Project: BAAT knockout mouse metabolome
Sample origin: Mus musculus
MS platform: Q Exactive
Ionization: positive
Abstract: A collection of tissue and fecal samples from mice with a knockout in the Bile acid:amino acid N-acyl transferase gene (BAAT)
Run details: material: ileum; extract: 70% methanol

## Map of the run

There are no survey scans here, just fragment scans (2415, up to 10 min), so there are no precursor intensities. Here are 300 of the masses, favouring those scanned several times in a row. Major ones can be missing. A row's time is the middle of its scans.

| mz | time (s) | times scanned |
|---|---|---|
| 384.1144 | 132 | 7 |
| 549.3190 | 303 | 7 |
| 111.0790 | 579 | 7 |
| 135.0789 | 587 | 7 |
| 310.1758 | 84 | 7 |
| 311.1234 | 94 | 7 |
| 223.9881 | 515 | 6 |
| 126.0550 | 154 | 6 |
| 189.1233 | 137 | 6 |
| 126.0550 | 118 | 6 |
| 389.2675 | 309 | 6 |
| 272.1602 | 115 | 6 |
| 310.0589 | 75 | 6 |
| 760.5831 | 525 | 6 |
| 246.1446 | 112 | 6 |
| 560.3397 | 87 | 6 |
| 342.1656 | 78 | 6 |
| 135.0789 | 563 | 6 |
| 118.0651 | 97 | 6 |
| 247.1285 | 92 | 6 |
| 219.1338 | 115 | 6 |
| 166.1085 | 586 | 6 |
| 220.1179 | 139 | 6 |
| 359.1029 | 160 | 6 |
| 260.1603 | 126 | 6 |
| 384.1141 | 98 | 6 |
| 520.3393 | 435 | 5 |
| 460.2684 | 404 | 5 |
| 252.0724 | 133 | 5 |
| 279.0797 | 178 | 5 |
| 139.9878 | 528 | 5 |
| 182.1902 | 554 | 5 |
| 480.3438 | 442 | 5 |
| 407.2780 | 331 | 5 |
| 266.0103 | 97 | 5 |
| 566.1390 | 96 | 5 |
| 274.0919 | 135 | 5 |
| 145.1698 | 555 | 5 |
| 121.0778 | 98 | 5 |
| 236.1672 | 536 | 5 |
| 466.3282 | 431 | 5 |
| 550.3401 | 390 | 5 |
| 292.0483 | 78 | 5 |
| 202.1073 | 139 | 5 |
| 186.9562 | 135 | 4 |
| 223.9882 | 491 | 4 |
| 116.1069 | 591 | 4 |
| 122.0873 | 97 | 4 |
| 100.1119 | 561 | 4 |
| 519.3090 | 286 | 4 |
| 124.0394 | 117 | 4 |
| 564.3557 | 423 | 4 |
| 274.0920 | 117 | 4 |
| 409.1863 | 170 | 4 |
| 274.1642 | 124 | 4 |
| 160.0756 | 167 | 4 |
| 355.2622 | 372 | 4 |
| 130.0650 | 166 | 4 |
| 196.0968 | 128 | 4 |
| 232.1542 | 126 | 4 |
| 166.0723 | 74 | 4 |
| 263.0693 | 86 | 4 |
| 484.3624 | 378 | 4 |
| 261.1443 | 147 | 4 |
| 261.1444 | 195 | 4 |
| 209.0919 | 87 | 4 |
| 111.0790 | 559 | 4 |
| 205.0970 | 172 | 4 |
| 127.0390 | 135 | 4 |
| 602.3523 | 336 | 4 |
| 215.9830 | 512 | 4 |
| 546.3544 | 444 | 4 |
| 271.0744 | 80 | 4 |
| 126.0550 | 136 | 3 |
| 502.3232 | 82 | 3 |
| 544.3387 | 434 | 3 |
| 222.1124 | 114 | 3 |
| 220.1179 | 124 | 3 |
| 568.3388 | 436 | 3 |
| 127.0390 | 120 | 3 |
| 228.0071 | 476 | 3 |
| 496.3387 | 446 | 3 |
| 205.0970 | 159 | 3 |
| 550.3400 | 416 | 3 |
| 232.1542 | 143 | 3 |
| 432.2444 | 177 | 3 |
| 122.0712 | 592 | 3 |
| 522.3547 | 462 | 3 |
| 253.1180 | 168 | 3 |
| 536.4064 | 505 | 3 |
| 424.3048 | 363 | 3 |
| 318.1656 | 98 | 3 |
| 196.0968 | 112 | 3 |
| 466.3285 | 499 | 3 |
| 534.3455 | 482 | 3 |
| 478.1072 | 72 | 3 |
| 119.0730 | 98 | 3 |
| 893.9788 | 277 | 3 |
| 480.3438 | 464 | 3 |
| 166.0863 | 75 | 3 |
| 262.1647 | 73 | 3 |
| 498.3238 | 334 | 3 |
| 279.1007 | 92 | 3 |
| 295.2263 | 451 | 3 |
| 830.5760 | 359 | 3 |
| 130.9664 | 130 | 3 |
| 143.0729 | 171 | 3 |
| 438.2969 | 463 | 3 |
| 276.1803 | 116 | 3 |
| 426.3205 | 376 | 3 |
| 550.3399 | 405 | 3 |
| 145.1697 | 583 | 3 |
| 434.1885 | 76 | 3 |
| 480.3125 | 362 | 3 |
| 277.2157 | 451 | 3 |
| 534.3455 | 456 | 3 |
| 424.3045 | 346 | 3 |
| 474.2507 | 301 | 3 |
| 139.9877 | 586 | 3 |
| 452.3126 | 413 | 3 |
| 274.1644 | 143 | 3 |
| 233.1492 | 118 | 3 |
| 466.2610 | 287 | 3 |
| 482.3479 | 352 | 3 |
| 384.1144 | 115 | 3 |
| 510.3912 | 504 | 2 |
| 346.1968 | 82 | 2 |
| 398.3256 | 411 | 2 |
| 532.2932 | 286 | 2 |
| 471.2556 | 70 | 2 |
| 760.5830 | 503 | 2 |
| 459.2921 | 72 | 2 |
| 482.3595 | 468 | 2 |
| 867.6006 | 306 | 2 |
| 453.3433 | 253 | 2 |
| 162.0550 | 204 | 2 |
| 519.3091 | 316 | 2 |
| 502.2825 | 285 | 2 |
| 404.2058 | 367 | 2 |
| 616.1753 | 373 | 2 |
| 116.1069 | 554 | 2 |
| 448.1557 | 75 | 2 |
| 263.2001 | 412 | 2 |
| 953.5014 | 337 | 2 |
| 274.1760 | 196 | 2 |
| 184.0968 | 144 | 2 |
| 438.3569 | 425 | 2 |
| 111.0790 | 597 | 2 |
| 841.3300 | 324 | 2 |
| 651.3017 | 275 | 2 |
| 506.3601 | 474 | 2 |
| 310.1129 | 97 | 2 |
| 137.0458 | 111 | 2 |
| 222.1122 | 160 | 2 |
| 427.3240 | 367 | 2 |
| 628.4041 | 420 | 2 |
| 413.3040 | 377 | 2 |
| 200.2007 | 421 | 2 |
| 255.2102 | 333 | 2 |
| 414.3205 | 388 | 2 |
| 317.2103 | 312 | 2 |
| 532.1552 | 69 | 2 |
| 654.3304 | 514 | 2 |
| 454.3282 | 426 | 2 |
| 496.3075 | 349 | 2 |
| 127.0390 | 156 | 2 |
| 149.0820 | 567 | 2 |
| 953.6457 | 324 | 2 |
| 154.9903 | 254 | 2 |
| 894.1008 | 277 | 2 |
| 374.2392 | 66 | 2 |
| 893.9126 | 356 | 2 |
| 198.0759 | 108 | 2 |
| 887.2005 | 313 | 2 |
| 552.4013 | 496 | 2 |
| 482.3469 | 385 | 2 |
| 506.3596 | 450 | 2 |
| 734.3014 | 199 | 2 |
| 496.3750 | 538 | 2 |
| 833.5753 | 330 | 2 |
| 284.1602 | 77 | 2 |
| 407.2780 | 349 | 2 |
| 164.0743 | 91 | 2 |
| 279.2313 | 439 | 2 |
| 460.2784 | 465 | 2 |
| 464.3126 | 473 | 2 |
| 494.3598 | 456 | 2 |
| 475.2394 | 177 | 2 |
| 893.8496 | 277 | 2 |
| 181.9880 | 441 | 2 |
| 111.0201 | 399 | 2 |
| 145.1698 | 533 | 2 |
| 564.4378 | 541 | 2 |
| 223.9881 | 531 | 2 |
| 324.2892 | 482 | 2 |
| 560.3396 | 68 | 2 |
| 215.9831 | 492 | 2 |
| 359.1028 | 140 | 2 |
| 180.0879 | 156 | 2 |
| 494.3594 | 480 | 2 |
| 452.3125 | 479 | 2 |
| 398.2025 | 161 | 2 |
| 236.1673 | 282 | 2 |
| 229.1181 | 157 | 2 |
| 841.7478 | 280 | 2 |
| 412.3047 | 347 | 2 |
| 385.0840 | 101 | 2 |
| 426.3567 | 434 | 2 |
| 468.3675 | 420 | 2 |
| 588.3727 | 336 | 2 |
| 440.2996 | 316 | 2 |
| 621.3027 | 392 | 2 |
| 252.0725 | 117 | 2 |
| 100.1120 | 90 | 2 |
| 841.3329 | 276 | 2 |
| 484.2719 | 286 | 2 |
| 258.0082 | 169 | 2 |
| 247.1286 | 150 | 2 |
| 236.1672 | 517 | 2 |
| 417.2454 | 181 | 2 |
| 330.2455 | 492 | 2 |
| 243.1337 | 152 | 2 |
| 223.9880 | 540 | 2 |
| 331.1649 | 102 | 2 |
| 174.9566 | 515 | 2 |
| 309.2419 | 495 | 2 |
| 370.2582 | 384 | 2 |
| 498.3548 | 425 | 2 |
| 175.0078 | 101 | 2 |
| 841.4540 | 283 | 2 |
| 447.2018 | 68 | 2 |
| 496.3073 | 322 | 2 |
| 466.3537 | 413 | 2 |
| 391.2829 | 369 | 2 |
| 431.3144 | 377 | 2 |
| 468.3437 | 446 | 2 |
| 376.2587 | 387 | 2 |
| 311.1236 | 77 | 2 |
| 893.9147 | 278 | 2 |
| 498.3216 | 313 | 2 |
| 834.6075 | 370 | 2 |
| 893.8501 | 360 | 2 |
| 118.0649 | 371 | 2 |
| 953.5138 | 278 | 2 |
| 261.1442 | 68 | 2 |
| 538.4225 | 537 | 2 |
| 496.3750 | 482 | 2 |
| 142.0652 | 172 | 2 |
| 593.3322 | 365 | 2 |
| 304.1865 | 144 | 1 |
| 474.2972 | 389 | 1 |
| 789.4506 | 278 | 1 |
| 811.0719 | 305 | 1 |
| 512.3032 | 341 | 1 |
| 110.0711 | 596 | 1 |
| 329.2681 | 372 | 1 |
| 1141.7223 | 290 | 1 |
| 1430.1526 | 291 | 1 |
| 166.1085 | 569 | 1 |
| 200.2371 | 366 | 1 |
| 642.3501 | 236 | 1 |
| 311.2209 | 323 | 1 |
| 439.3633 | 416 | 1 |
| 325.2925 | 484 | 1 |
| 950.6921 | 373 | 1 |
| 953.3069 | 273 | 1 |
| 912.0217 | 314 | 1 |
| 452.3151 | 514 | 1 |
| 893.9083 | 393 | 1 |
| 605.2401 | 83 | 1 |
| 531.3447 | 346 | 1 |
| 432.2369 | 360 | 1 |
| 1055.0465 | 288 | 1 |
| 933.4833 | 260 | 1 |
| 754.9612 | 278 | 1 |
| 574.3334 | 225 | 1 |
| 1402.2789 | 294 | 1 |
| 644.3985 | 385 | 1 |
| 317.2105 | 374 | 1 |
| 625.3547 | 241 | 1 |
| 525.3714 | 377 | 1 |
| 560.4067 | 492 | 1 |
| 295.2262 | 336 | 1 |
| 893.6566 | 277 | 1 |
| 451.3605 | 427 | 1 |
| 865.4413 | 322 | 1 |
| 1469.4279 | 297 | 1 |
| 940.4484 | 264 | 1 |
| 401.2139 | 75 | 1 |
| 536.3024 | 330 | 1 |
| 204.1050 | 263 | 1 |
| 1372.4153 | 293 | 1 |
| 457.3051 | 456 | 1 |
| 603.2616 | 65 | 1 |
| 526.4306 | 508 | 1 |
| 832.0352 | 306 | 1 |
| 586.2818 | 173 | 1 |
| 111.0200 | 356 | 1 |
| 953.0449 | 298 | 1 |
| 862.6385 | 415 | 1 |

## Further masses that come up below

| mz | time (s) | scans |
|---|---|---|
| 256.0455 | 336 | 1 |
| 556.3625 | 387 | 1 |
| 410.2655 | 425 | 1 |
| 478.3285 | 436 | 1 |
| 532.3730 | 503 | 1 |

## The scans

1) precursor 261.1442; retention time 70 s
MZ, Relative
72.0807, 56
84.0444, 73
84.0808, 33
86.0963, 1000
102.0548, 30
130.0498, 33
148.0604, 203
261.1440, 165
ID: Level 2: Leu-Glu | C11H20N2O5 | [M+H]+ | CC(C)CC(N)C(=O)NC(CCC(=O)O)C(=O)O No standard was run, so an isomer is possible.
Peak assignments:
  72.0807 C4H10N+
  84.0444 C4H6NO+
  84.0808 C5H10N+
  86.0963 C5H12N+
  102.0548 C4H8NO2+
  130.0498 C5H8NO3+
  148.0604 C5H10NO4+
  261.1440 C11H21N2O5+ (precursor)

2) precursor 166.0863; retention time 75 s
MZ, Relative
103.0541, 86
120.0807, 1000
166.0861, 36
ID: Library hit: Phenylalanine; C9H11NO2; [M+H]+; NC(Cc1ccccc1)C(=O)O.
Peak assignments:
  103.0541 C8H7+ (CH5NO2 lost)
  120.0807 C8H10N+ (CH2O2 lost)
  166.0861 C9H12NO2+ (precursor)

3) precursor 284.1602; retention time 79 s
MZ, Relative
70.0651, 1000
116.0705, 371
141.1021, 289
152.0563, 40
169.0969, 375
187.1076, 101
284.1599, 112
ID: Likely Pro-Ala-Pro, CC(NC(=O)C1CCCN1)C(=O)N1CCCC1C(=O)O or a close isomer (C13H21N3O4, [M+H]+).
Peak assignments:
  70.0651 C4H8N+
  116.0705 C5H10NO2+
  141.1021 C7H13N2O+
  169.0969 C8H13N2O2+
  187.1076 C8H15N2O3+ (C5H7NO lost)
  284.1599 C13H22N3O4+ (precursor)

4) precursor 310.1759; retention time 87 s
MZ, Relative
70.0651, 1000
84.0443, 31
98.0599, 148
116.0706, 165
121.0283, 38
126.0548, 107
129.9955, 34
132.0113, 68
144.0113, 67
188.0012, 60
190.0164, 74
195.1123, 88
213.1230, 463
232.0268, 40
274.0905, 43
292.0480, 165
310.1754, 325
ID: Likely Pro-Pro-Pro, O=C(O)C1CCCN1C(=O)C1CCCN1C(=O)C1CCCN1 or a close isomer (C15H23N3O4, [M+H]+). Class: Polypeptides.
Peak assignments:
  70.0651 C4H8N+
  98.0599 C5H8NO+
  116.0706 C5H10NO2+
  126.0548 C6H8NO2+
  195.1123 C10H15N2O2+
  213.1230 C10H17N2O3+ (C5H7NO lost)
  310.1754 C15H24N3O4+ (precursor)

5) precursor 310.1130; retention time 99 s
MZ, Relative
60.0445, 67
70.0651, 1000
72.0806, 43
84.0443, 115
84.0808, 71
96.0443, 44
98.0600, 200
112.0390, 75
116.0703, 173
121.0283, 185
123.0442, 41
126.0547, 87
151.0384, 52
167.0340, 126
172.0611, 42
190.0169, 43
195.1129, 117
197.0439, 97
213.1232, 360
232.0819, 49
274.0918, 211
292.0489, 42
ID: Likely N-acetylneuraminate, CC(=O)NC1C(O)CC(O)(C(=O)O)OC1C(O)C(O)CO or a close isomer (C11H19NO9, [M+H]+).
Peak assignments:
  60.0445 C2H6NO+
  70.0651 C4H8N+
  72.0806 C4H10N+
  84.0443 C4H6NO+
  84.0808 C5H10N+
  96.0443 C5H6NO+
  98.0600 C5H8NO+
  112.0390 C5H6NO2+
  116.0703 C5H10NO2+
  121.0283 C7H5O2+
  123.0442 C7H7O2+
  126.0547 C6H8NO2+
  151.0384 C8H7O3+
  167.0340 C8H7O4+
  172.0611 C7H10NO4+
  197.0439 C9H9O5+
  232.0819 C9H14NO6+ (C2H6O3 lost)
  274.0918 C11H16NO7+ (2 H2O lost)

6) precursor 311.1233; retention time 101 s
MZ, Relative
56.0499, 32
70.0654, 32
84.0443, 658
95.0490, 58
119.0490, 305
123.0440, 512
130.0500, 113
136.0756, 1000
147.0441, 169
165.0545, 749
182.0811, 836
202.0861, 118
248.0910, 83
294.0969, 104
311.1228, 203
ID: Level 2: Glutamyltyrosine | C14H18N2O6 | [M+H]+ | NC(CCC(=O)NC(Cc1ccc(O)cc1)C(=O)O)C(=O)O. (Organic acids and derivatives / Carboxylic acids and derivatives).
Peak assignments:
  84.0443 C4H6NO+
  95.0490 C6H7O+ (*c1ccc(O)cc1)
  119.0490 C8H7O+
  123.0440 C7H7O2+
  130.0500 C5H8NO3+ (*C(=O)CCC(N)C(=O)O)
  136.0756 C8H10NO+ tyrosine immonium
  147.0441 C9H7O2+
  165.0545 C9H9O3+ (*C(Cc1ccc(O)cc1)C(=O)O)
  182.0811 C9H12NO3+ (*NC(Cc1ccc(O)cc1)C(=O)O)
  202.0861 C12H12NO2+
  248.0910 C13H14NO4+ (CH5NO2 lost)
  294.0969 C14H16NO6+ (NH3 lost)
  311.1228 C14H19N2O6+ (precursor)

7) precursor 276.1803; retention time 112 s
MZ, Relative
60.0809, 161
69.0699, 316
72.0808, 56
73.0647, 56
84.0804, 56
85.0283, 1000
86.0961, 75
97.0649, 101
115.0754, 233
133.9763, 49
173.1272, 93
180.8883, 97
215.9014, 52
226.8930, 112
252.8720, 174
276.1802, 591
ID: [M+H]+ of CAR 6:0;O, C13H25NO5 (rule-based lipid annotation).
Peak assignments:
  60.0809 C3H10N+
  69.0699 C5H9+
  72.0808 C4H10N+
  73.0647 C4H9O+
  84.0804 C5H10N+
  85.0283 C4H5O2+
  86.0961 C5H12N+
  97.0649 C6H9O+
  115.0754 C6H11O2+
  276.1802 C13H26NO5+ (precursor)

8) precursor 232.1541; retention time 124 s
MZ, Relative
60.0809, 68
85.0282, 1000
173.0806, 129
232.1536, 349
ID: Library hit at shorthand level: CAR 4:0 | C11H22NO4 | [M]+. (acylcarnitine).
Peak assignments:
  60.0809 C3H10N+
  85.0282 C4H5O2+
  173.0806 C8H13O4+ (C3H9N lost)
  232.1536 C11H22NO4+ (precursor)

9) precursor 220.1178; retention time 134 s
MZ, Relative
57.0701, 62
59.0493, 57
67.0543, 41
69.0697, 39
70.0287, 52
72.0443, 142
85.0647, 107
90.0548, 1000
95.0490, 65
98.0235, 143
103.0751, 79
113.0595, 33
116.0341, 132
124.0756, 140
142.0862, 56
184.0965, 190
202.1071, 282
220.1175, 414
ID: C9H17NO5, seen as [M+H]+. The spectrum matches pantothenic acid, CC(C)(CO)C(O)C(=O)NCCC(=O)O (MSI level 2). Compound class: Organic oxygen compounds / Organooxygen compounds.
Peak assignments:
  57.0701 C4H9+
  59.0493 C3H7O+
  67.0543 C5H7+
  69.0697 C5H9+
  70.0287 C3H4NO+
  72.0443 C3H6NO+
  85.0647 C5H9O+
  90.0548 C3H8NO2+
  95.0490 C6H7O+
  98.0235 C4H4NO2+
  103.0751 C5H11O2+ (*C(O)C(C)(C)CO)
  113.0595 C6H9O2+
  116.0341 C4H6NO3+ (*C(=O)NCCC(=O)O)
  124.0756 C7H10NO+
  142.0862 C7H12NO2+ (C2H6O3 lost)
  184.0965 C9H14NO3+ (2 H2O lost)
  202.1071 C9H16NO4+ (H2O lost)
  220.1175 C9H18NO5+ (precursor)

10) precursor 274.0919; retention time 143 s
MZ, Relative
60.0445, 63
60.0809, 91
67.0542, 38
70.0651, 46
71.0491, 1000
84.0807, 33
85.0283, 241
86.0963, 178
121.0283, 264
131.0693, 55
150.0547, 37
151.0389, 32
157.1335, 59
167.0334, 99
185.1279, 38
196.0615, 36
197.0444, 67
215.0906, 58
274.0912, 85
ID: Tentatively 5-N-Acetyl-2-deoxy-2,3-didehydro-neuraminic acid, CC(=O)NC1C(O)C=C(C(=O)O)OC1C(O)C(O)CO (C11H17NO8, [M+H-H2O]+).
Candidates, with the chance of each:
  5-N-Acetyl-2-deoxy-2,3-didehydro-neuraminic acid, CC(=O)NC1C(O)C=C(C(=O)O)OC1C(O)C(O)CO as [M+H-H2O]+: 54%
  N-acetylneuraminate, CC(=O)NC1C(O)CC(O)(C(=O)O)OC1C(O)C(O)CO as [M+H-2H2O]+: 22%
  none of these: 24%
Peak assignments:
  60.0445 C2H6NO+
  60.0809 C3H10N+
  70.0651 C4H8N+
  71.0491 C4H7O+
  85.0283 C4H5O2+
  86.0963 C5H12N+
  121.0283 C7H5O2+
  131.0693 C6H11O3+
  167.0334 C8H7O4+
  197.0444 C9H9O5+ (C2H7NO2 lost)
  215.0906 C10H15O5+ (CHNO2 lost)
  274.0912 C11H16NO7+ (precursor)

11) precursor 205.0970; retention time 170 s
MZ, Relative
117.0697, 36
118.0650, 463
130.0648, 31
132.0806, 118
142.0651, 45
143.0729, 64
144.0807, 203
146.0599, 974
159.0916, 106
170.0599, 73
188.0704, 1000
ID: Putatively Tryptophan (C11H12N2O2, [M+H]+): NC(Cc1c[nH]c2ccccc12)C(=O)O.
Peak assignments:
  117.0697 C9H9+ (C2H4N2O2 lost)
  118.0650 C8H8N+ (*c1c[nH]c2ccccc12)
  130.0648 C9H8N+ indolylmethyl (quinolinium)
  132.0806 C9H10N+ (*Cc1c[nH]c2ccccc12)
  142.0651 C10H8N+ (CH5NO2 lost)
  144.0807 C10H10N+ (CH3NO2 lost)
  146.0599 C9H8NO+ (C2H5NO lost)
  159.0916 C10H11N2+ tryptophan immonium
  170.0599 C11H8NO+ (H2O + NH3 lost)
  188.0704 C11H10NO2+ (NH3 lost)

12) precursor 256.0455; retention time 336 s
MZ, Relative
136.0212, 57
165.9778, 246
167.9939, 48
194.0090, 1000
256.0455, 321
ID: [M+H]+ of C11H13NO2S2, probably 2-[2-(1,3-benzothiazol-2-ylsulfanyl)ethoxy]ethanol, OCCOCCSc1nc2ccccc2s1. Class: Benzothiazoles.
Candidates for C11H13NO2S2 [M+H]+, with the chance of each:
  2-[2-(1,3-benzothiazol-2-ylsulfanyl)ethoxy]ethanol, OCCOCCSc1nc2ccccc2s1: 79%
  none of these: 21%
Peak assignments:
  136.0212 C7H6NS+ (*c1nc2ccccc2s1)
  165.9778 C7H4NS2+ (*Sc1nc2ccccc2s1)
  167.9939 C7H6NS2+ (*Sc1nc2ccccc2s1)
  194.0090 C9H8NS2+ (*CCSc1nc2ccccc2s1)
  256.0455 C11H14NO2S2+ (precursor)

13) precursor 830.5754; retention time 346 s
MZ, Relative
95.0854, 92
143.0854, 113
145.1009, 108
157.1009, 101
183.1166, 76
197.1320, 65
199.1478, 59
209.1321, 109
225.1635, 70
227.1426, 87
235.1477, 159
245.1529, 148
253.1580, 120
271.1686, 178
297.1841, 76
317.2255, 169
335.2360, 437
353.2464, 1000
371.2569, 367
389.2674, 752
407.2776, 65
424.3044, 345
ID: Likely 3-Dehydrocholic acid, CC(CCC(=O)O)C1CCC2C3C(O)CC4CC(=O)CCC4(C)C3CC(O)C12C or a close isomer (C24H38O5, [2M+NH4]+). Class: Steroids and steroid derivatives. This ion alone may not settle the call.
Peak assignments:
  95.0854 C7H11+
  143.0854 C11H11+
  145.1009 C11H13+
  157.1009 C12H13+
  183.1166 C14H15+
  197.1320 C15H17+
  199.1478 C15H19+
  209.1321 C16H17+
  225.1635 C17H21+
  227.1426 C16H19O+
  235.1477 C18H19+
  245.1529 C16H21O2+
  253.1580 C18H21O+
  271.1686 C18H23O2+
  297.1841 C20H25O2+
  317.2255 C24H29+
  335.2360 C24H31O+
  353.2464 C24H33O2+
  371.2569 C24H35O3+
  389.2674 C24H37O4+
  407.2776 C24H39O5+
  424.3044 C24H42NO5+

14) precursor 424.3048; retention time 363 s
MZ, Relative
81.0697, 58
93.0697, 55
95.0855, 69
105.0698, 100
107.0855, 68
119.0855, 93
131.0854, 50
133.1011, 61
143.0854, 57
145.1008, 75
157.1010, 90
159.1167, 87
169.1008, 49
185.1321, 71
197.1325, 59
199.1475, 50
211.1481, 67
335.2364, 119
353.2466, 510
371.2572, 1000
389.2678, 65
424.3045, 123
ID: This mass peaks at the same time as that of scan 13, and the two masses fit one molecule, C24H38O5, as [2M+NH4]+ there and [M+NH4]+ here. Putatively 3-Dehydrocholic acid (C24H38O5, [M+NH4]+): CC(CCC(=O)O)C1CCC2C3C(O)CC4CC(=O)CCC4(C)C3CC(O)C12C.
Peak assignments:
  81.0697 C6H9+
  93.0697 C7H9+
  95.0855 C7H11+
  105.0698 C8H9+
  107.0855 C8H11+
  119.0855 C9H11+
  131.0854 C10H11+
  133.1011 C10H13+
  143.0854 C11H11+
  145.1008 C11H13+
  157.1010 C12H13+
  159.1167 C12H15+
  169.1008 C13H13+
  185.1321 C14H17+
  197.1325 C15H17+
  199.1475 C15H19+
  211.1481 C16H19+
  335.2364 C24H31O+
  353.2466 C24H33O2+
  371.2572 C24H35O3+ (2 H2O + NH3 lost)
  424.3045 C24H42NO5+ (precursor)

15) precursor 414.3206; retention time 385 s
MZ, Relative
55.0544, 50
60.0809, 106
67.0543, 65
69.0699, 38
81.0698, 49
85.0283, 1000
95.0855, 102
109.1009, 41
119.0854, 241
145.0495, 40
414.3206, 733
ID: Level 3: CAR 16:1;O | C23H43NO5 | [M+H]+.
Peak assignments:
  55.0544 C4H7+
  60.0809 C3H10N+
  67.0543 C5H7+
  81.0698 C6H9+
  85.0283 C4H5O2+
  95.0855 C7H11+
  109.1009 C8H13+
  119.0854 C9H11+
  414.3206 C23H44NO5+ (precursor)

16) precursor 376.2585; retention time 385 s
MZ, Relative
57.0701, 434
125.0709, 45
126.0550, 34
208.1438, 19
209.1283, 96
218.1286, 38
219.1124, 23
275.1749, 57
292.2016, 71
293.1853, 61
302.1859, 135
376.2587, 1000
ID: [M+H]+ of C21H33N3O3, probably CC(C)(C)C(=O)Nc1cc(NC(=O)C(C)(C)C)cc(NC(=O)C(C)(C)C)c1. Class: Benzene and substituted derivatives.
Candidates for C21H33N3O3 [M+H]+, with the chance of each:
  CC(C)(C)C(=O)Nc1cc(NC(=O)C(C)(C)C)cc(NC(=O)C(C)(C)C)c1: 75%
  none of these: 25%
Peak assignments:
  57.0701 C4H9+ (*C(C)(C)C)
  125.0709 C6H9N2O+
  126.0550 C6H8NO2+
  208.1438 C11H18N3O+
  209.1283 C11H17N2O2+
  218.1286 C12H16N3O+
  219.1124 C12H15N2O2+
  275.1749 C16H23N2O2+ (*c1cc(NC(=O)C(C)(C)C)cc(NC(=O)C(C)(C)C)c1)
  292.2016 C16H26N3O2+ (*Nc1cc(NC(=O)C(C)(C)C)cc(NC(=O)C(C)(C)C)c1)
  293.1853 C16H25N2O3+ (C5H9N lost)
  302.1859 C17H24N3O2+ (C4H10O lost)
  376.2587 C21H34N3O3+ (precursor)

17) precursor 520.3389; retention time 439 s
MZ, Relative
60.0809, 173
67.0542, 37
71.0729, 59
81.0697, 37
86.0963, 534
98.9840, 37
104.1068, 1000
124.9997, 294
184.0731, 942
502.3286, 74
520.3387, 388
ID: lysophosphatidylcholine; LPC 18:2; C26H50NO7P; [M+H]+.
Peak assignments:
  60.0809 C3H10N+
  86.0963 C5H12N+
  104.1068 C5H14NO+
  124.9997 C2H6O4P+
  184.0731 C5H15NO4P+
  502.3286 C26H49NO6P+ (H2O lost)
  520.3387 C26H51NO7P+ (precursor)

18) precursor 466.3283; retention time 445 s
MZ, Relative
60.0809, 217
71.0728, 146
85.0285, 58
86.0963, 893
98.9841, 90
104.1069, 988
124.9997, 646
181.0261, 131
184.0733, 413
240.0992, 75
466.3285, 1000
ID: [M+H]+ of LPC O-15:1, C23H48NO6P.
Peak assignments:
  60.0809 C3H10N+
  85.0285 C4H5O2+
  86.0963 C5H12N+
  98.9841 H4O4P+
  104.1069 C5H14NO+
  124.9997 C2H6O4P+
  181.0261 C5H10O5P+
  184.0733 C5H15NO4P+
  240.0992 C8H19NO5P+
  466.3285 C23H49NO6P+ (precursor)

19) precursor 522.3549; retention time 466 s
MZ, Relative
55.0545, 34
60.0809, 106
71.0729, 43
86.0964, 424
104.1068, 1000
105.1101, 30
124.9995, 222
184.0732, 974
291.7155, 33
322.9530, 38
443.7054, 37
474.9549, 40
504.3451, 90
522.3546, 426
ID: LPC 18:1, C26H52NO7P, [M+H]+; lysophosphatidylcholine by its class-specific fragments.
Peak assignments:
  60.0809 C3H10N+
  86.0964 C5H12N+
  104.1068 C5H14NO+
  124.9995 C2H6O4P+
  184.0732 C5H15NO4P+
  504.3451 C26H51NO6P+ (H2O lost)
  522.3546 C26H53NO7P+ (precursor)

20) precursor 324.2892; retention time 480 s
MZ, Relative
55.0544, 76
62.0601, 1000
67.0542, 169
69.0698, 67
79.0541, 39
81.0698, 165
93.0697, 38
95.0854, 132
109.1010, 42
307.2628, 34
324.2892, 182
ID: [M+H]+ of NAE 18:2, C20H37NO2.
Peak assignments:
  55.0544 C4H7+
  62.0601 C2H8NO+
  67.0542 C5H7+
  69.0698 C5H9+
  81.0698 C6H9+
  95.0854 C7H11+
  109.1010 C8H13+
  324.2892 C20H38NO2+ (precursor)

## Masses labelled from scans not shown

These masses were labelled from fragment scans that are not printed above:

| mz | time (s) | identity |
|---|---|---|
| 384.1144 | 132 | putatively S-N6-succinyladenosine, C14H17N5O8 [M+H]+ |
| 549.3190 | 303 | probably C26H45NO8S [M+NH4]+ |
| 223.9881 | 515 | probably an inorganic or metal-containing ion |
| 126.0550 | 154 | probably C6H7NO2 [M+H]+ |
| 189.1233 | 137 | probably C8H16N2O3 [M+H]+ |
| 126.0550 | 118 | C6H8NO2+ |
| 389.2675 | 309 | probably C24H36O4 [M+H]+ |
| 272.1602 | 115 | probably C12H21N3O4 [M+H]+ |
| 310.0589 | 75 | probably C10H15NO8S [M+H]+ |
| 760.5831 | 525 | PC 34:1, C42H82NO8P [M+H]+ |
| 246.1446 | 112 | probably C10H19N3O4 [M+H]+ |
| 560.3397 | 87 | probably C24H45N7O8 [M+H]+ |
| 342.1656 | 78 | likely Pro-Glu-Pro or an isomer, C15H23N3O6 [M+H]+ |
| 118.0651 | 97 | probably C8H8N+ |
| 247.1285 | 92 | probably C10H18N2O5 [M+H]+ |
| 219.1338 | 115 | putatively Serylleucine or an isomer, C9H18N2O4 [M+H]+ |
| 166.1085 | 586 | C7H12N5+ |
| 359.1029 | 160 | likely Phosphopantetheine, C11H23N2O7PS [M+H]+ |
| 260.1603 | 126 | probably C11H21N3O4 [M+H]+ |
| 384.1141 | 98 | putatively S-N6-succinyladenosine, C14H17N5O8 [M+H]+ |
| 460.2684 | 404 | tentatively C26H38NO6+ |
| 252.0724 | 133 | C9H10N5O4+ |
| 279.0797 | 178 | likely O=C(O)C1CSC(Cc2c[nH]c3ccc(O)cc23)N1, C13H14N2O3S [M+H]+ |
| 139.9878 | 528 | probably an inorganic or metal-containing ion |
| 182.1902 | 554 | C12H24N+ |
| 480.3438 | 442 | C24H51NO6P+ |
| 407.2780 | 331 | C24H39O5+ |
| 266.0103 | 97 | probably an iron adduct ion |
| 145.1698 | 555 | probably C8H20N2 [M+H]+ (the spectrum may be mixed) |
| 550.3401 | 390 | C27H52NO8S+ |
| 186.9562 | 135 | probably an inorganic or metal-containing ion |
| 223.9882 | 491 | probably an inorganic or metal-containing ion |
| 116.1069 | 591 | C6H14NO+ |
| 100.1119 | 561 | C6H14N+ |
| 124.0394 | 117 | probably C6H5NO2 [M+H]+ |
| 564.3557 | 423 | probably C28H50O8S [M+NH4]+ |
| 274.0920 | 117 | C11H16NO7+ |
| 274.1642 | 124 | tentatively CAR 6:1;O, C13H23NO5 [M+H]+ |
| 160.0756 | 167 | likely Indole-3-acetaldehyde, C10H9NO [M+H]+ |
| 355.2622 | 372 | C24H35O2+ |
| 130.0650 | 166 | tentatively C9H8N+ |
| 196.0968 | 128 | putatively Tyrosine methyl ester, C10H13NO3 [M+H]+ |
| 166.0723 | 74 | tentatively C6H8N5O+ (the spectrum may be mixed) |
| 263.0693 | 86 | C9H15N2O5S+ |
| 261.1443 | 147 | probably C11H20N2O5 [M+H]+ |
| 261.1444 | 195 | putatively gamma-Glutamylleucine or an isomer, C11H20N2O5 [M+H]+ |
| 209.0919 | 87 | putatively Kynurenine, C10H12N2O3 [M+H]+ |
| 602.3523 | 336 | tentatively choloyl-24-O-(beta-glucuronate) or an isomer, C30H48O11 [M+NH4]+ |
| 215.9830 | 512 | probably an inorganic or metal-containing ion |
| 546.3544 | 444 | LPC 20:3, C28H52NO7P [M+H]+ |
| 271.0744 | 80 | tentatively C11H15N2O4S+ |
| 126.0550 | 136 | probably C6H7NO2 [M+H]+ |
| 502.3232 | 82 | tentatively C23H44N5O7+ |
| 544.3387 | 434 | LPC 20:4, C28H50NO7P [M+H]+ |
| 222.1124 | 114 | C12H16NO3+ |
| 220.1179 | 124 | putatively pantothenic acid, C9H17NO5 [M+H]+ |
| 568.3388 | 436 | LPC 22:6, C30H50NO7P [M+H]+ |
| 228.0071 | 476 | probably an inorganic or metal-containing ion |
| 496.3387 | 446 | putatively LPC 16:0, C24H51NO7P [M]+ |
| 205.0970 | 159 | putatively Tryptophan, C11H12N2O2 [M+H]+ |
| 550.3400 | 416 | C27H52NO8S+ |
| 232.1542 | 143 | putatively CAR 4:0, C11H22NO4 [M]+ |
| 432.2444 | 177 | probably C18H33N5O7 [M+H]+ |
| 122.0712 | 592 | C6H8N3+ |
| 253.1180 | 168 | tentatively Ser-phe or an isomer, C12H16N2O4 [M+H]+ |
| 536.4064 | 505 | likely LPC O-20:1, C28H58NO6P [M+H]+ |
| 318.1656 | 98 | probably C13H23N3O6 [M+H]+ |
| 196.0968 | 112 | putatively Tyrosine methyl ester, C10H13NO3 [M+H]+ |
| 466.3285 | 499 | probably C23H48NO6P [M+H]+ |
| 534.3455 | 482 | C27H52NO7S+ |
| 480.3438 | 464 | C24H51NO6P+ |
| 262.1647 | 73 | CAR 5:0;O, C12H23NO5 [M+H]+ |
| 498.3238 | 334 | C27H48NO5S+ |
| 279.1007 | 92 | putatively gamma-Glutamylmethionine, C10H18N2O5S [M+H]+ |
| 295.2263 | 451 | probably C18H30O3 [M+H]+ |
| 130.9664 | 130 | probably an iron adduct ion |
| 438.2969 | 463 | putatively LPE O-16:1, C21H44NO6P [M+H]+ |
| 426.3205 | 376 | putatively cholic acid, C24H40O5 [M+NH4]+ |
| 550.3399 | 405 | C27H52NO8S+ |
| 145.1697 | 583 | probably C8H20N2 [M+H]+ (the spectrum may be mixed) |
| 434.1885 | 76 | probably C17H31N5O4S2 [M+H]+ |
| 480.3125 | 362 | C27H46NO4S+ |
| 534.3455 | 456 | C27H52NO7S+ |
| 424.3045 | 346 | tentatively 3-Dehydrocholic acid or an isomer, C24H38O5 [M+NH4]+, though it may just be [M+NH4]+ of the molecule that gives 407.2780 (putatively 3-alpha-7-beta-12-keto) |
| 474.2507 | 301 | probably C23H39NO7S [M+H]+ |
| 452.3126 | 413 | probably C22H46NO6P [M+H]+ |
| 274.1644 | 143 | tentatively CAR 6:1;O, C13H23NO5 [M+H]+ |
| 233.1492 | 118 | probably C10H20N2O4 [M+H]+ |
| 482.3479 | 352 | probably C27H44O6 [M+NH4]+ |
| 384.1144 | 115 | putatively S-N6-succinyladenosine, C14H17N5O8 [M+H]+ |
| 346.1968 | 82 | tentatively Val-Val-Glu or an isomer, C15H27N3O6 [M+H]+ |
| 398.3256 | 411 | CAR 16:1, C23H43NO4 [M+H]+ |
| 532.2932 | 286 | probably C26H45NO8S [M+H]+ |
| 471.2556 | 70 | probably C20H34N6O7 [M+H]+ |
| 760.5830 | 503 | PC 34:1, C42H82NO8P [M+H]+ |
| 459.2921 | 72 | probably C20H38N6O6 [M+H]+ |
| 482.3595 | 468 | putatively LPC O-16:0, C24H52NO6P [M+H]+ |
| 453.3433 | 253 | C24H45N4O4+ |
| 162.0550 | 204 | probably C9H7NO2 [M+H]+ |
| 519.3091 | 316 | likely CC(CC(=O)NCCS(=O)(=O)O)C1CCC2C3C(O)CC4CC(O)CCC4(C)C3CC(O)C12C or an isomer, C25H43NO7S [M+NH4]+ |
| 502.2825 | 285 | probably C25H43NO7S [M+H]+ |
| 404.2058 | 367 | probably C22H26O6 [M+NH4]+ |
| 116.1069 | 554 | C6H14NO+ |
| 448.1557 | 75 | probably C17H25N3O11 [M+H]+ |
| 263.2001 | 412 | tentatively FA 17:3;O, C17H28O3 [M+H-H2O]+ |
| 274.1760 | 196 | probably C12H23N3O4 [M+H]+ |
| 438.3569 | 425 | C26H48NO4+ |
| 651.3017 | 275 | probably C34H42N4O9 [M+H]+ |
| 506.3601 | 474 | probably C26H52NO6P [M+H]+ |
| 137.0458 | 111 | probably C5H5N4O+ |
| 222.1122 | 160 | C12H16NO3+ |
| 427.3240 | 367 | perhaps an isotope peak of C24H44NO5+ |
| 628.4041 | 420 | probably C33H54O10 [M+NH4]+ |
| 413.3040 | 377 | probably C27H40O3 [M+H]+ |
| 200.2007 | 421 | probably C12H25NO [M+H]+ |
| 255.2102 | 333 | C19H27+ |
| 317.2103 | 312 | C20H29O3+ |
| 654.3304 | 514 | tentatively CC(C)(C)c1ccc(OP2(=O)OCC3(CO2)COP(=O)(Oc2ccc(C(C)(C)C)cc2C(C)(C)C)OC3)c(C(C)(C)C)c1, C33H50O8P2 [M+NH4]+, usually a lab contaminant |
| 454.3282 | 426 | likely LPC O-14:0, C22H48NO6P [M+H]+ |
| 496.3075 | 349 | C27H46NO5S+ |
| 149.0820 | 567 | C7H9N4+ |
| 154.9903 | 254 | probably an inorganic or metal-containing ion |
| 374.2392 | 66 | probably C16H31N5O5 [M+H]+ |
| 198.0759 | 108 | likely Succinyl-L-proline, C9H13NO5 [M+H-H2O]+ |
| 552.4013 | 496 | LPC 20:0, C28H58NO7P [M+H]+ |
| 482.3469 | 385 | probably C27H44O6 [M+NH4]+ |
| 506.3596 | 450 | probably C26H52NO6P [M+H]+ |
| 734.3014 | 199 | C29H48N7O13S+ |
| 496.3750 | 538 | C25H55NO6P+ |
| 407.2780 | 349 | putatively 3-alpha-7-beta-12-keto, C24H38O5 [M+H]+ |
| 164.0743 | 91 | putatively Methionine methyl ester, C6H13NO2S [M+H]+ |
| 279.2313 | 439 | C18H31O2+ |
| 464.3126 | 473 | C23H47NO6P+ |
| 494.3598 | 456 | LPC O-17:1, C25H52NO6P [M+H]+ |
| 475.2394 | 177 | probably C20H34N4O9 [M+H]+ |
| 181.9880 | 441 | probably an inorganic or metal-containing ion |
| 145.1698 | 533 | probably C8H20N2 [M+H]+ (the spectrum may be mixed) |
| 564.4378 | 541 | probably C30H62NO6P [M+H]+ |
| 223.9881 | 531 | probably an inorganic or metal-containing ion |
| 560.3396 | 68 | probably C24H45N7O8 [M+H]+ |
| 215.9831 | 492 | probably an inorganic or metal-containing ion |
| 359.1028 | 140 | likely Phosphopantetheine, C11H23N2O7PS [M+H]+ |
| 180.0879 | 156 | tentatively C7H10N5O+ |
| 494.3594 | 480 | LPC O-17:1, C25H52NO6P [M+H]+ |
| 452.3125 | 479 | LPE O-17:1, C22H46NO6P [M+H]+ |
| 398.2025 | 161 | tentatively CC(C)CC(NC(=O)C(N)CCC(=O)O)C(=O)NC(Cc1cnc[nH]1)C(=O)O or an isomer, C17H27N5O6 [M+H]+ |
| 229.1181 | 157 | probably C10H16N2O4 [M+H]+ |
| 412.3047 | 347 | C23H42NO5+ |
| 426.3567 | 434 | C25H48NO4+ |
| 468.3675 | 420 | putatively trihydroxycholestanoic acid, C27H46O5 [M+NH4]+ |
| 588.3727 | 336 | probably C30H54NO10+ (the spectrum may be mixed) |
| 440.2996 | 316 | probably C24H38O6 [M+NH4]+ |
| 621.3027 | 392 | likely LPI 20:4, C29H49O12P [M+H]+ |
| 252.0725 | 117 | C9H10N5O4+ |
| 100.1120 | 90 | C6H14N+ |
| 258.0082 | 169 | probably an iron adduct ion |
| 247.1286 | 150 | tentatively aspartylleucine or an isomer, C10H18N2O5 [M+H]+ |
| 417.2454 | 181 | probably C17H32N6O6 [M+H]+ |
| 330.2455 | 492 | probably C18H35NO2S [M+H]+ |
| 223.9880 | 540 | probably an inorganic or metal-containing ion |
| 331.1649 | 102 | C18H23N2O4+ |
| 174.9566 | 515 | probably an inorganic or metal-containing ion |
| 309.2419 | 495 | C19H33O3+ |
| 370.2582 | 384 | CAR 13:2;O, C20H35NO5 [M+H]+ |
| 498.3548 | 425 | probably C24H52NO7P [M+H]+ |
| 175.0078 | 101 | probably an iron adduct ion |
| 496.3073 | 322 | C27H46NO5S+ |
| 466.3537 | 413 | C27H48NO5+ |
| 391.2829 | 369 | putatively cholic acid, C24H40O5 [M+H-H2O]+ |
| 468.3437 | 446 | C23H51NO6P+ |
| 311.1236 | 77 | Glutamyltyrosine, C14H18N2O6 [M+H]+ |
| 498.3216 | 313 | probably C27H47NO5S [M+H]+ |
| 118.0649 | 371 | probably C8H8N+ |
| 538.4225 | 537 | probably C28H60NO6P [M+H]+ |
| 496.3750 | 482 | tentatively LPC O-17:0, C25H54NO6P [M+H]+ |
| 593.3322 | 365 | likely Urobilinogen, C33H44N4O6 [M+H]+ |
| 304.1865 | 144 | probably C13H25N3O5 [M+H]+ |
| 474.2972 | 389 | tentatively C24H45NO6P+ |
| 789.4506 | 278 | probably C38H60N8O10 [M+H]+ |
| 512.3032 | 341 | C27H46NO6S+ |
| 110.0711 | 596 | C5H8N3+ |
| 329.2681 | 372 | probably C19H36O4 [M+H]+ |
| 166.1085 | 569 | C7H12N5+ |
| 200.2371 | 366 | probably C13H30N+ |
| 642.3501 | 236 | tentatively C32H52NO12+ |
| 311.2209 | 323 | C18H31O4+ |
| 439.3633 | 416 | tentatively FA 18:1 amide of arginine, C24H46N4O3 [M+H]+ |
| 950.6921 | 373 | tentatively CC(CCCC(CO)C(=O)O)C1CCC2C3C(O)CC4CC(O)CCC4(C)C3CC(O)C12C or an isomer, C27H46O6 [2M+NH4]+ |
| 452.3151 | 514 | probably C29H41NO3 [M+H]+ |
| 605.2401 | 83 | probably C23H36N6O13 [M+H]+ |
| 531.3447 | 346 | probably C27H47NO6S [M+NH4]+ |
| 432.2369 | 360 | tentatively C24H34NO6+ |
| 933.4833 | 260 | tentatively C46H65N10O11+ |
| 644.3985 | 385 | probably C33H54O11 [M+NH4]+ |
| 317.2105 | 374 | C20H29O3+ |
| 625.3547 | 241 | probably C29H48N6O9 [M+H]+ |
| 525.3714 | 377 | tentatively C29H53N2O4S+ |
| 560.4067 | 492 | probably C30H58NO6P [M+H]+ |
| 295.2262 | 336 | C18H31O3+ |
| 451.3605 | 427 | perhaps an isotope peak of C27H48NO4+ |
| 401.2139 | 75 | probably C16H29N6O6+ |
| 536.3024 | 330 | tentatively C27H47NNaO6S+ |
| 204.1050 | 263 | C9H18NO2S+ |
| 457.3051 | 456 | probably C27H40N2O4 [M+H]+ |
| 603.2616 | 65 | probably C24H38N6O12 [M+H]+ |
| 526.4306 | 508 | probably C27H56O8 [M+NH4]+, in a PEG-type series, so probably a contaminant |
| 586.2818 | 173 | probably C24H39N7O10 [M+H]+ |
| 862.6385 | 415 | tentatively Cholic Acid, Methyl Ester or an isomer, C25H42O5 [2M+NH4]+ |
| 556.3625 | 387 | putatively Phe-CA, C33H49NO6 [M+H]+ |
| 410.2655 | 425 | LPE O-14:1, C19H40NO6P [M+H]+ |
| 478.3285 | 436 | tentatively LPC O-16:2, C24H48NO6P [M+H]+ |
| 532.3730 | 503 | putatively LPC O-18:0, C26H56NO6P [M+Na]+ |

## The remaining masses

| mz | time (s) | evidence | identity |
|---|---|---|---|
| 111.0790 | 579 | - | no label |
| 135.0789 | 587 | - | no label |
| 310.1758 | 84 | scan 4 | likely Pro-Pro-Pro or an isomer, C15H23N3O4 [M+H]+ |
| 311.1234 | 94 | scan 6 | putatively Glutamyltyrosine, C14H18N2O6 [M+H]+ |
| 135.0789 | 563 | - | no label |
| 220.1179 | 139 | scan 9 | putatively pantothenic acid, C9H17NO5 [M+H]+ |
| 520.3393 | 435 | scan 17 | LPC 18:2, C26H50NO7P [M+H]+ |
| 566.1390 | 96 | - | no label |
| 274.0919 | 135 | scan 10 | tentatively 5-N-Acetyl-2-deoxy-2,3-didehydro-neuraminic acid, C11H17NO8 [M+H-H2O]+ |
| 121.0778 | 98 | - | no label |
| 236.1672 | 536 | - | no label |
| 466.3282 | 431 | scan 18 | LPC O-15:1, C23H48NO6P [M+H]+ |
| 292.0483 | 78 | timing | probably [M+H-H2O]+ of the molecule that gives 310.0589 (C10H15NO8S) |
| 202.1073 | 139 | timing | probably [M+H-H2O]+ of the molecule that gives 220.1179 (putatively pantothenic acid) |
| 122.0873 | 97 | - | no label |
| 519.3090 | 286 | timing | probably [M+NH4]+ of the molecule that gives 502.2825 (C25H43NO7S) |
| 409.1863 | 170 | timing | probably [2M+H]+ of the molecule that gives 205.0970 (putatively Tryptophan) |
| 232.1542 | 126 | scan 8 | putatively CAR 4:0, C11H22NO4 [M]+ |
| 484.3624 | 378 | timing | probably [M+NH4]+ of the molecule that gives 950.6921 (C27H46O6) |
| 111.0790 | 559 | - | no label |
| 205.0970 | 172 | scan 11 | putatively Tryptophan, C11H12N2O2 [M+H]+ |
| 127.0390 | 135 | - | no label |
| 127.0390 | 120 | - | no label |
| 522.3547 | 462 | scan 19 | LPC 18:1, C26H52NO7P [M+H]+ |
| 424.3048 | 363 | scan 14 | putatively 3-Dehydrocholic acid, C24H38O5 [M+NH4]+ |
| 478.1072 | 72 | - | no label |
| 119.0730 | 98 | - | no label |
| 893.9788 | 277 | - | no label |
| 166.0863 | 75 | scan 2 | putatively Phenylalanine, C9H11NO2 [M+H]+ |
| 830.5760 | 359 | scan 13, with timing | probably [2M+NH4]+ of the molecule that gives 424.3048 (putatively 3-Dehydrocholic acid) |
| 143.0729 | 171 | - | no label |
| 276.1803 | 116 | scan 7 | CAR 6:0;O, C13H25NO5 [M+H]+ |
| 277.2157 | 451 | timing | probably [M+H-H2O]+ of the molecule that gives 295.2263 (C18H30O3) |
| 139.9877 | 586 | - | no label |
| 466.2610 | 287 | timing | probably [M+H-2H2O]+ of the molecule that gives 502.2825 (C25H43NO7S) |
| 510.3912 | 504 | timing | probably [M+H]+ of the molecule that gives 532.3730 (putatively LPC O-18:0) |
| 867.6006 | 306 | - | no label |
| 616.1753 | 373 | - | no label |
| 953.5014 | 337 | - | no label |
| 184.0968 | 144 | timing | probably [M+H-2H2O]+ of the molecule that gives 220.1179 (putatively pantothenic acid) |
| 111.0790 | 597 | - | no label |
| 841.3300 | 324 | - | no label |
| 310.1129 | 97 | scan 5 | likely N-acetylneuraminate or an isomer, C11H19NO9 [M+H]+ |
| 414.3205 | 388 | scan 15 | CAR 16:1;O, C23H43NO5 [M+H]+ |
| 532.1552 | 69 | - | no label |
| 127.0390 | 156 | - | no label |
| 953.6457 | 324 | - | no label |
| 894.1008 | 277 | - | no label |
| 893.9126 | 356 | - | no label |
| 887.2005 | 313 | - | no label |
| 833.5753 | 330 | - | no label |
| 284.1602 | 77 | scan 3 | likely Pro-Ala-Pro or an isomer, C13H21N3O4 [M+H]+ |
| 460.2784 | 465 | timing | probably [M+Na]+ of the molecule that gives 438.2969 (putatively LPE O-16:1) |
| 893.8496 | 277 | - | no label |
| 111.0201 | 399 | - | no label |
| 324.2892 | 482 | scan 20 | NAE 18:2, C20H37NO2 [M+H]+ |
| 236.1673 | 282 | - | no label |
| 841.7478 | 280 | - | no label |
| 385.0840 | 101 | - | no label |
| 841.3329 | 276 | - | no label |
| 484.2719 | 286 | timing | probably [M+H-H2O]+ of the molecule that gives 502.2825 (C25H43NO7S) |
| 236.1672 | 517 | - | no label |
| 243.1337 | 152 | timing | probably [M+H-H2O]+ of the molecule that gives 261.1443 (C11H20N2O5) |
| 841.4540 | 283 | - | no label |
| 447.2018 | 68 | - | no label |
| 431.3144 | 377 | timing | probably [M+H-2H2O]+ of the molecule that gives 950.6921 (C27H46O6) |
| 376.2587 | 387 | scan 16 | likely CC(C)(C)C(=O)Nc1cc(NC(=O)C(C)(C)C)cc(NC(=O)C(C)(C)C)c1, C21H33N3O3 [M+H]+, usually a lab contaminant |
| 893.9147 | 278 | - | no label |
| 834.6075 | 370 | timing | probably [2M+NH4]+ of the molecule that gives 391.2829 (putatively cholic acid) |
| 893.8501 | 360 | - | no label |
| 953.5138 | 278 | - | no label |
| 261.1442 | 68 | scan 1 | putatively Leu-Glu or an isomer, C11H20N2O5 [M+H]+ |
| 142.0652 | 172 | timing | probably [M+H-H2O]+ of the molecule that gives 160.0756 (likely Indole-3-acetaldehyde) |
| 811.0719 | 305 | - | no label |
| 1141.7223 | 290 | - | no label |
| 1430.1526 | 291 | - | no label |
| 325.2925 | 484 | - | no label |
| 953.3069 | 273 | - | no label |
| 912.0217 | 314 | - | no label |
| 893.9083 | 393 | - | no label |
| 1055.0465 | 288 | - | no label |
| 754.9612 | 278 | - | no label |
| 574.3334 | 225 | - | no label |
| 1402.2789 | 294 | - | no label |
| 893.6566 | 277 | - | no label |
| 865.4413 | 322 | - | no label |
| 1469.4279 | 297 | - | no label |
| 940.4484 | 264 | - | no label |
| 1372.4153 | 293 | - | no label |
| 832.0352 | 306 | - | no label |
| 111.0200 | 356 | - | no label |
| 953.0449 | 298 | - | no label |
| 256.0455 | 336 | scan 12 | likely 2-[2-(1,3-benzothiazol-2-ylsulfanyl)ethoxy]ethanol, C11H13NO2S2 [M+H]+, usually a lab contaminant |

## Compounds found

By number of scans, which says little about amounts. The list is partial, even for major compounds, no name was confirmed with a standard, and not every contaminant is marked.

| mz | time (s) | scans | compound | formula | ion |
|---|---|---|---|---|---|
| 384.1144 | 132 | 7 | putatively S-N6-succinyladenosine | C14H17N5O8 | [M+H]+ |
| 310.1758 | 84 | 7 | likely Pro-Pro-Pro or an isomer | C15H23N3O4 | [M+H]+ |
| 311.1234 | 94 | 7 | putatively Glutamyltyrosine | C14H18N2O6 | [M+H]+ |
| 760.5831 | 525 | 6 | PC 34:1 | C42H82NO8P | [M+H]+ |
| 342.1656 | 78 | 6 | likely Pro-Glu-Pro or an isomer | C15H23N3O6 | [M+H]+ |
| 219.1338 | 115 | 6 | putatively Serylleucine or an isomer | C9H18N2O4 | [M+H]+ |
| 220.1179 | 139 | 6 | putatively pantothenic acid | C9H17NO5 | [M+H]+ |
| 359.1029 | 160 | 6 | likely Phosphopantetheine | C11H23N2O7PS | [M+H]+ |
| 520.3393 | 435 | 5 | LPC 18:2 | C26H50NO7P | [M+H]+ |
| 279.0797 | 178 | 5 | likely O=C(O)C1CSC(Cc2c[nH]c3ccc(O)cc23)N1 | C13H14N2O3S | [M+H]+ |
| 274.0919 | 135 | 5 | tentatively 5-N-Acetyl-2-deoxy-2,3-didehydro-neuraminic acid | C11H17NO8 | [M+H-H2O]+ |
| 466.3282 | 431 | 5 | LPC O-15:1 | C23H48NO6P | [M+H]+ |
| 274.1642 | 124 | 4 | tentatively CAR 6:1;O | C13H23NO5 | [M+H]+ |
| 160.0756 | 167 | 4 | likely Indole-3-acetaldehyde | C10H9NO | [M+H]+ |
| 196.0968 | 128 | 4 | putatively Tyrosine methyl ester | C10H13NO3 | [M+H]+ |
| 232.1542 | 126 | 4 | putatively CAR 4:0 | C11H22NO4 | [M]+ |
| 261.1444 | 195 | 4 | putatively gamma-Glutamylleucine or an isomer | C11H20N2O5 | [M+H]+ |
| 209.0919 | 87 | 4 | putatively Kynurenine | C10H12N2O3 | [M+H]+ |
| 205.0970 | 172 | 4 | putatively Tryptophan | C11H12N2O2 | [M+H]+ |
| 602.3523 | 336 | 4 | tentatively choloyl-24-O-(beta-glucuronate) or an isomer | C30H48O11 | [M+NH4]+ |
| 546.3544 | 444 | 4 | LPC 20:3 | C28H52NO7P | [M+H]+ |
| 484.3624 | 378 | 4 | tentatively CC(CCCC(CO)C(=O)O)C1CCC2C3C(O)CC4CC(O)CCC4(C)C3CC(O)C12C or an isomer | C27H46O6 | probably [M+NH4]+ |
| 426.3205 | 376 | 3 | putatively cholic acid | C24H40O5 | [M+NH4]+ |
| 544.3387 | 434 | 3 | LPC 20:4 | C28H50NO7P | [M+H]+ |
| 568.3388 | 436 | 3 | LPC 22:6 | C30H50NO7P | [M+H]+ |
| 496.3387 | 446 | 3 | putatively LPC 16:0 | C24H51NO7P | [M]+ |
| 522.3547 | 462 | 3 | LPC 18:1 | C26H52NO7P | [M+H]+ |
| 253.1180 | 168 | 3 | tentatively Ser-phe or an isomer | C12H16N2O4 | [M+H]+ |
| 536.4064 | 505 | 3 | likely LPC O-20:1 | C28H58NO6P | [M+H]+ |
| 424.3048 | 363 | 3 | putatively 3-Dehydrocholic acid | C24H38O5 | [M+NH4]+ |
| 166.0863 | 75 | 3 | putatively Phenylalanine | C9H11NO2 | [M+H]+ |
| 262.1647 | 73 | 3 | CAR 5:0;O | C12H23NO5 | [M+H]+ |
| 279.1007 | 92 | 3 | putatively gamma-Glutamylmethionine | C10H18N2O5S | [M+H]+ |
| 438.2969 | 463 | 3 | putatively LPE O-16:1 | C21H44NO6P | [M+H]+ |
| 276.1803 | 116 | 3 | CAR 6:0;O | C13H25NO5 | [M+H]+ |
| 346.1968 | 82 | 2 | tentatively Val-Val-Glu or an isomer | C15H27N3O6 | [M+H]+ |
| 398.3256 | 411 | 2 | CAR 16:1 | C23H43NO4 | [M+H]+ |
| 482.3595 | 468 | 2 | putatively LPC O-16:0 | C24H52NO6P | [M+H]+ |
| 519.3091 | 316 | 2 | likely CC(CC(=O)NCCS(=O)(=O)O)C1CCC2C3C(O)CC4CC(O)CCC4(C)C3CC(O)C12C or an isomer | C25H43NO7S | [M+NH4]+ |
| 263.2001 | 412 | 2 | tentatively FA 17:3;O | C17H28O3 | [M+H-H2O]+ |
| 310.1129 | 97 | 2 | likely N-acetylneuraminate or an isomer | C11H19NO9 | [M+H]+ |
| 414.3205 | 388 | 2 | CAR 16:1;O | C23H43NO5 | [M+H]+ |
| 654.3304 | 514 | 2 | tentatively CC(C)(C)c1ccc(OP2(=O)OCC3(CO2)COP(=O)(Oc2ccc(C(C)(C)C)cc2C(C)(C)C)OC3)c(C(C)(C)C)c1, usually a lab contaminant | C33H50O8P2 | [M+NH4]+ |
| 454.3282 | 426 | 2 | likely LPC O-14:0 | C22H48NO6P | [M+H]+ |
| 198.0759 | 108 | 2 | likely Succinyl-L-proline | C9H13NO5 | [M+H-H2O]+ |
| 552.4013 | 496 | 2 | LPC 20:0 | C28H58NO7P | [M+H]+ |
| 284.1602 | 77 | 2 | likely Pro-Ala-Pro or an isomer | C13H21N3O4 | [M+H]+ |
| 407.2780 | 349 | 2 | putatively 3-alpha-7-beta-12-keto | C24H38O5 | [M+H]+ |
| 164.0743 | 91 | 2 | putatively Methionine methyl ester | C6H13NO2S | [M+H]+ |
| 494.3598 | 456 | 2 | LPC O-17:1 | C25H52NO6P | [M+H]+ |
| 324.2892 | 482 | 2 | NAE 18:2 | C20H37NO2 | [M+H]+ |
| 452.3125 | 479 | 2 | LPE O-17:1 | C22H46NO6P | [M+H]+ |
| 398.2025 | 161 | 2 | tentatively CC(C)CC(NC(=O)C(N)CCC(=O)O)C(=O)NC(Cc1cnc[nH]1)C(=O)O or an isomer | C17H27N5O6 | [M+H]+ |
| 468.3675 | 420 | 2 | putatively trihydroxycholestanoic acid | C27H46O5 | [M+NH4]+ |
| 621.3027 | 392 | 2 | likely LPI 20:4 | C29H49O12P | [M+H]+ |
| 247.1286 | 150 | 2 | tentatively aspartylleucine or an isomer | C10H18N2O5 | [M+H]+ |
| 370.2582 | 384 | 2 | CAR 13:2;O | C20H35NO5 | [M+H]+ |
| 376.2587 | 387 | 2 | likely CC(C)(C)C(=O)Nc1cc(NC(=O)C(C)(C)C)cc(NC(=O)C(C)(C)C)c1, usually a lab contaminant | C21H33N3O3 | [M+H]+ |
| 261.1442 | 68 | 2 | putatively Leu-Glu or an isomer | C11H20N2O5 | [M+H]+ |
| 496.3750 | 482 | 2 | tentatively LPC O-17:0 | C25H54NO6P | [M+H]+ |
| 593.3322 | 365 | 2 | likely Urobilinogen | C33H44N4O6 | [M+H]+ |
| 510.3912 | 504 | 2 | putatively LPC O-18:0 | C26H56NO6P | probably [M+H]+ |
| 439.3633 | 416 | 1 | tentatively FA 18:1 amide of arginine | C24H46N4O3 | [M+H]+ |
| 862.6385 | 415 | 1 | tentatively Cholic Acid, Methyl Ester or an isomer | C25H42O5 | [2M+NH4]+ |
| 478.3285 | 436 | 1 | tentatively LPC O-16:2 | C24H48NO6P | [M+H]+ |
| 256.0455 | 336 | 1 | likely 2-[2-(1,3-benzothiazol-2-ylsulfanyl)ethoxy]ethanol, usually a lab contaminant | C11H13NO2S2 | [M+H]+ |
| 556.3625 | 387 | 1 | putatively Phe-CA | C33H49NO6 | [M+H]+ |
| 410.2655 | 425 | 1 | LPE O-14:1 | C19H40NO6P | [M+H]+ |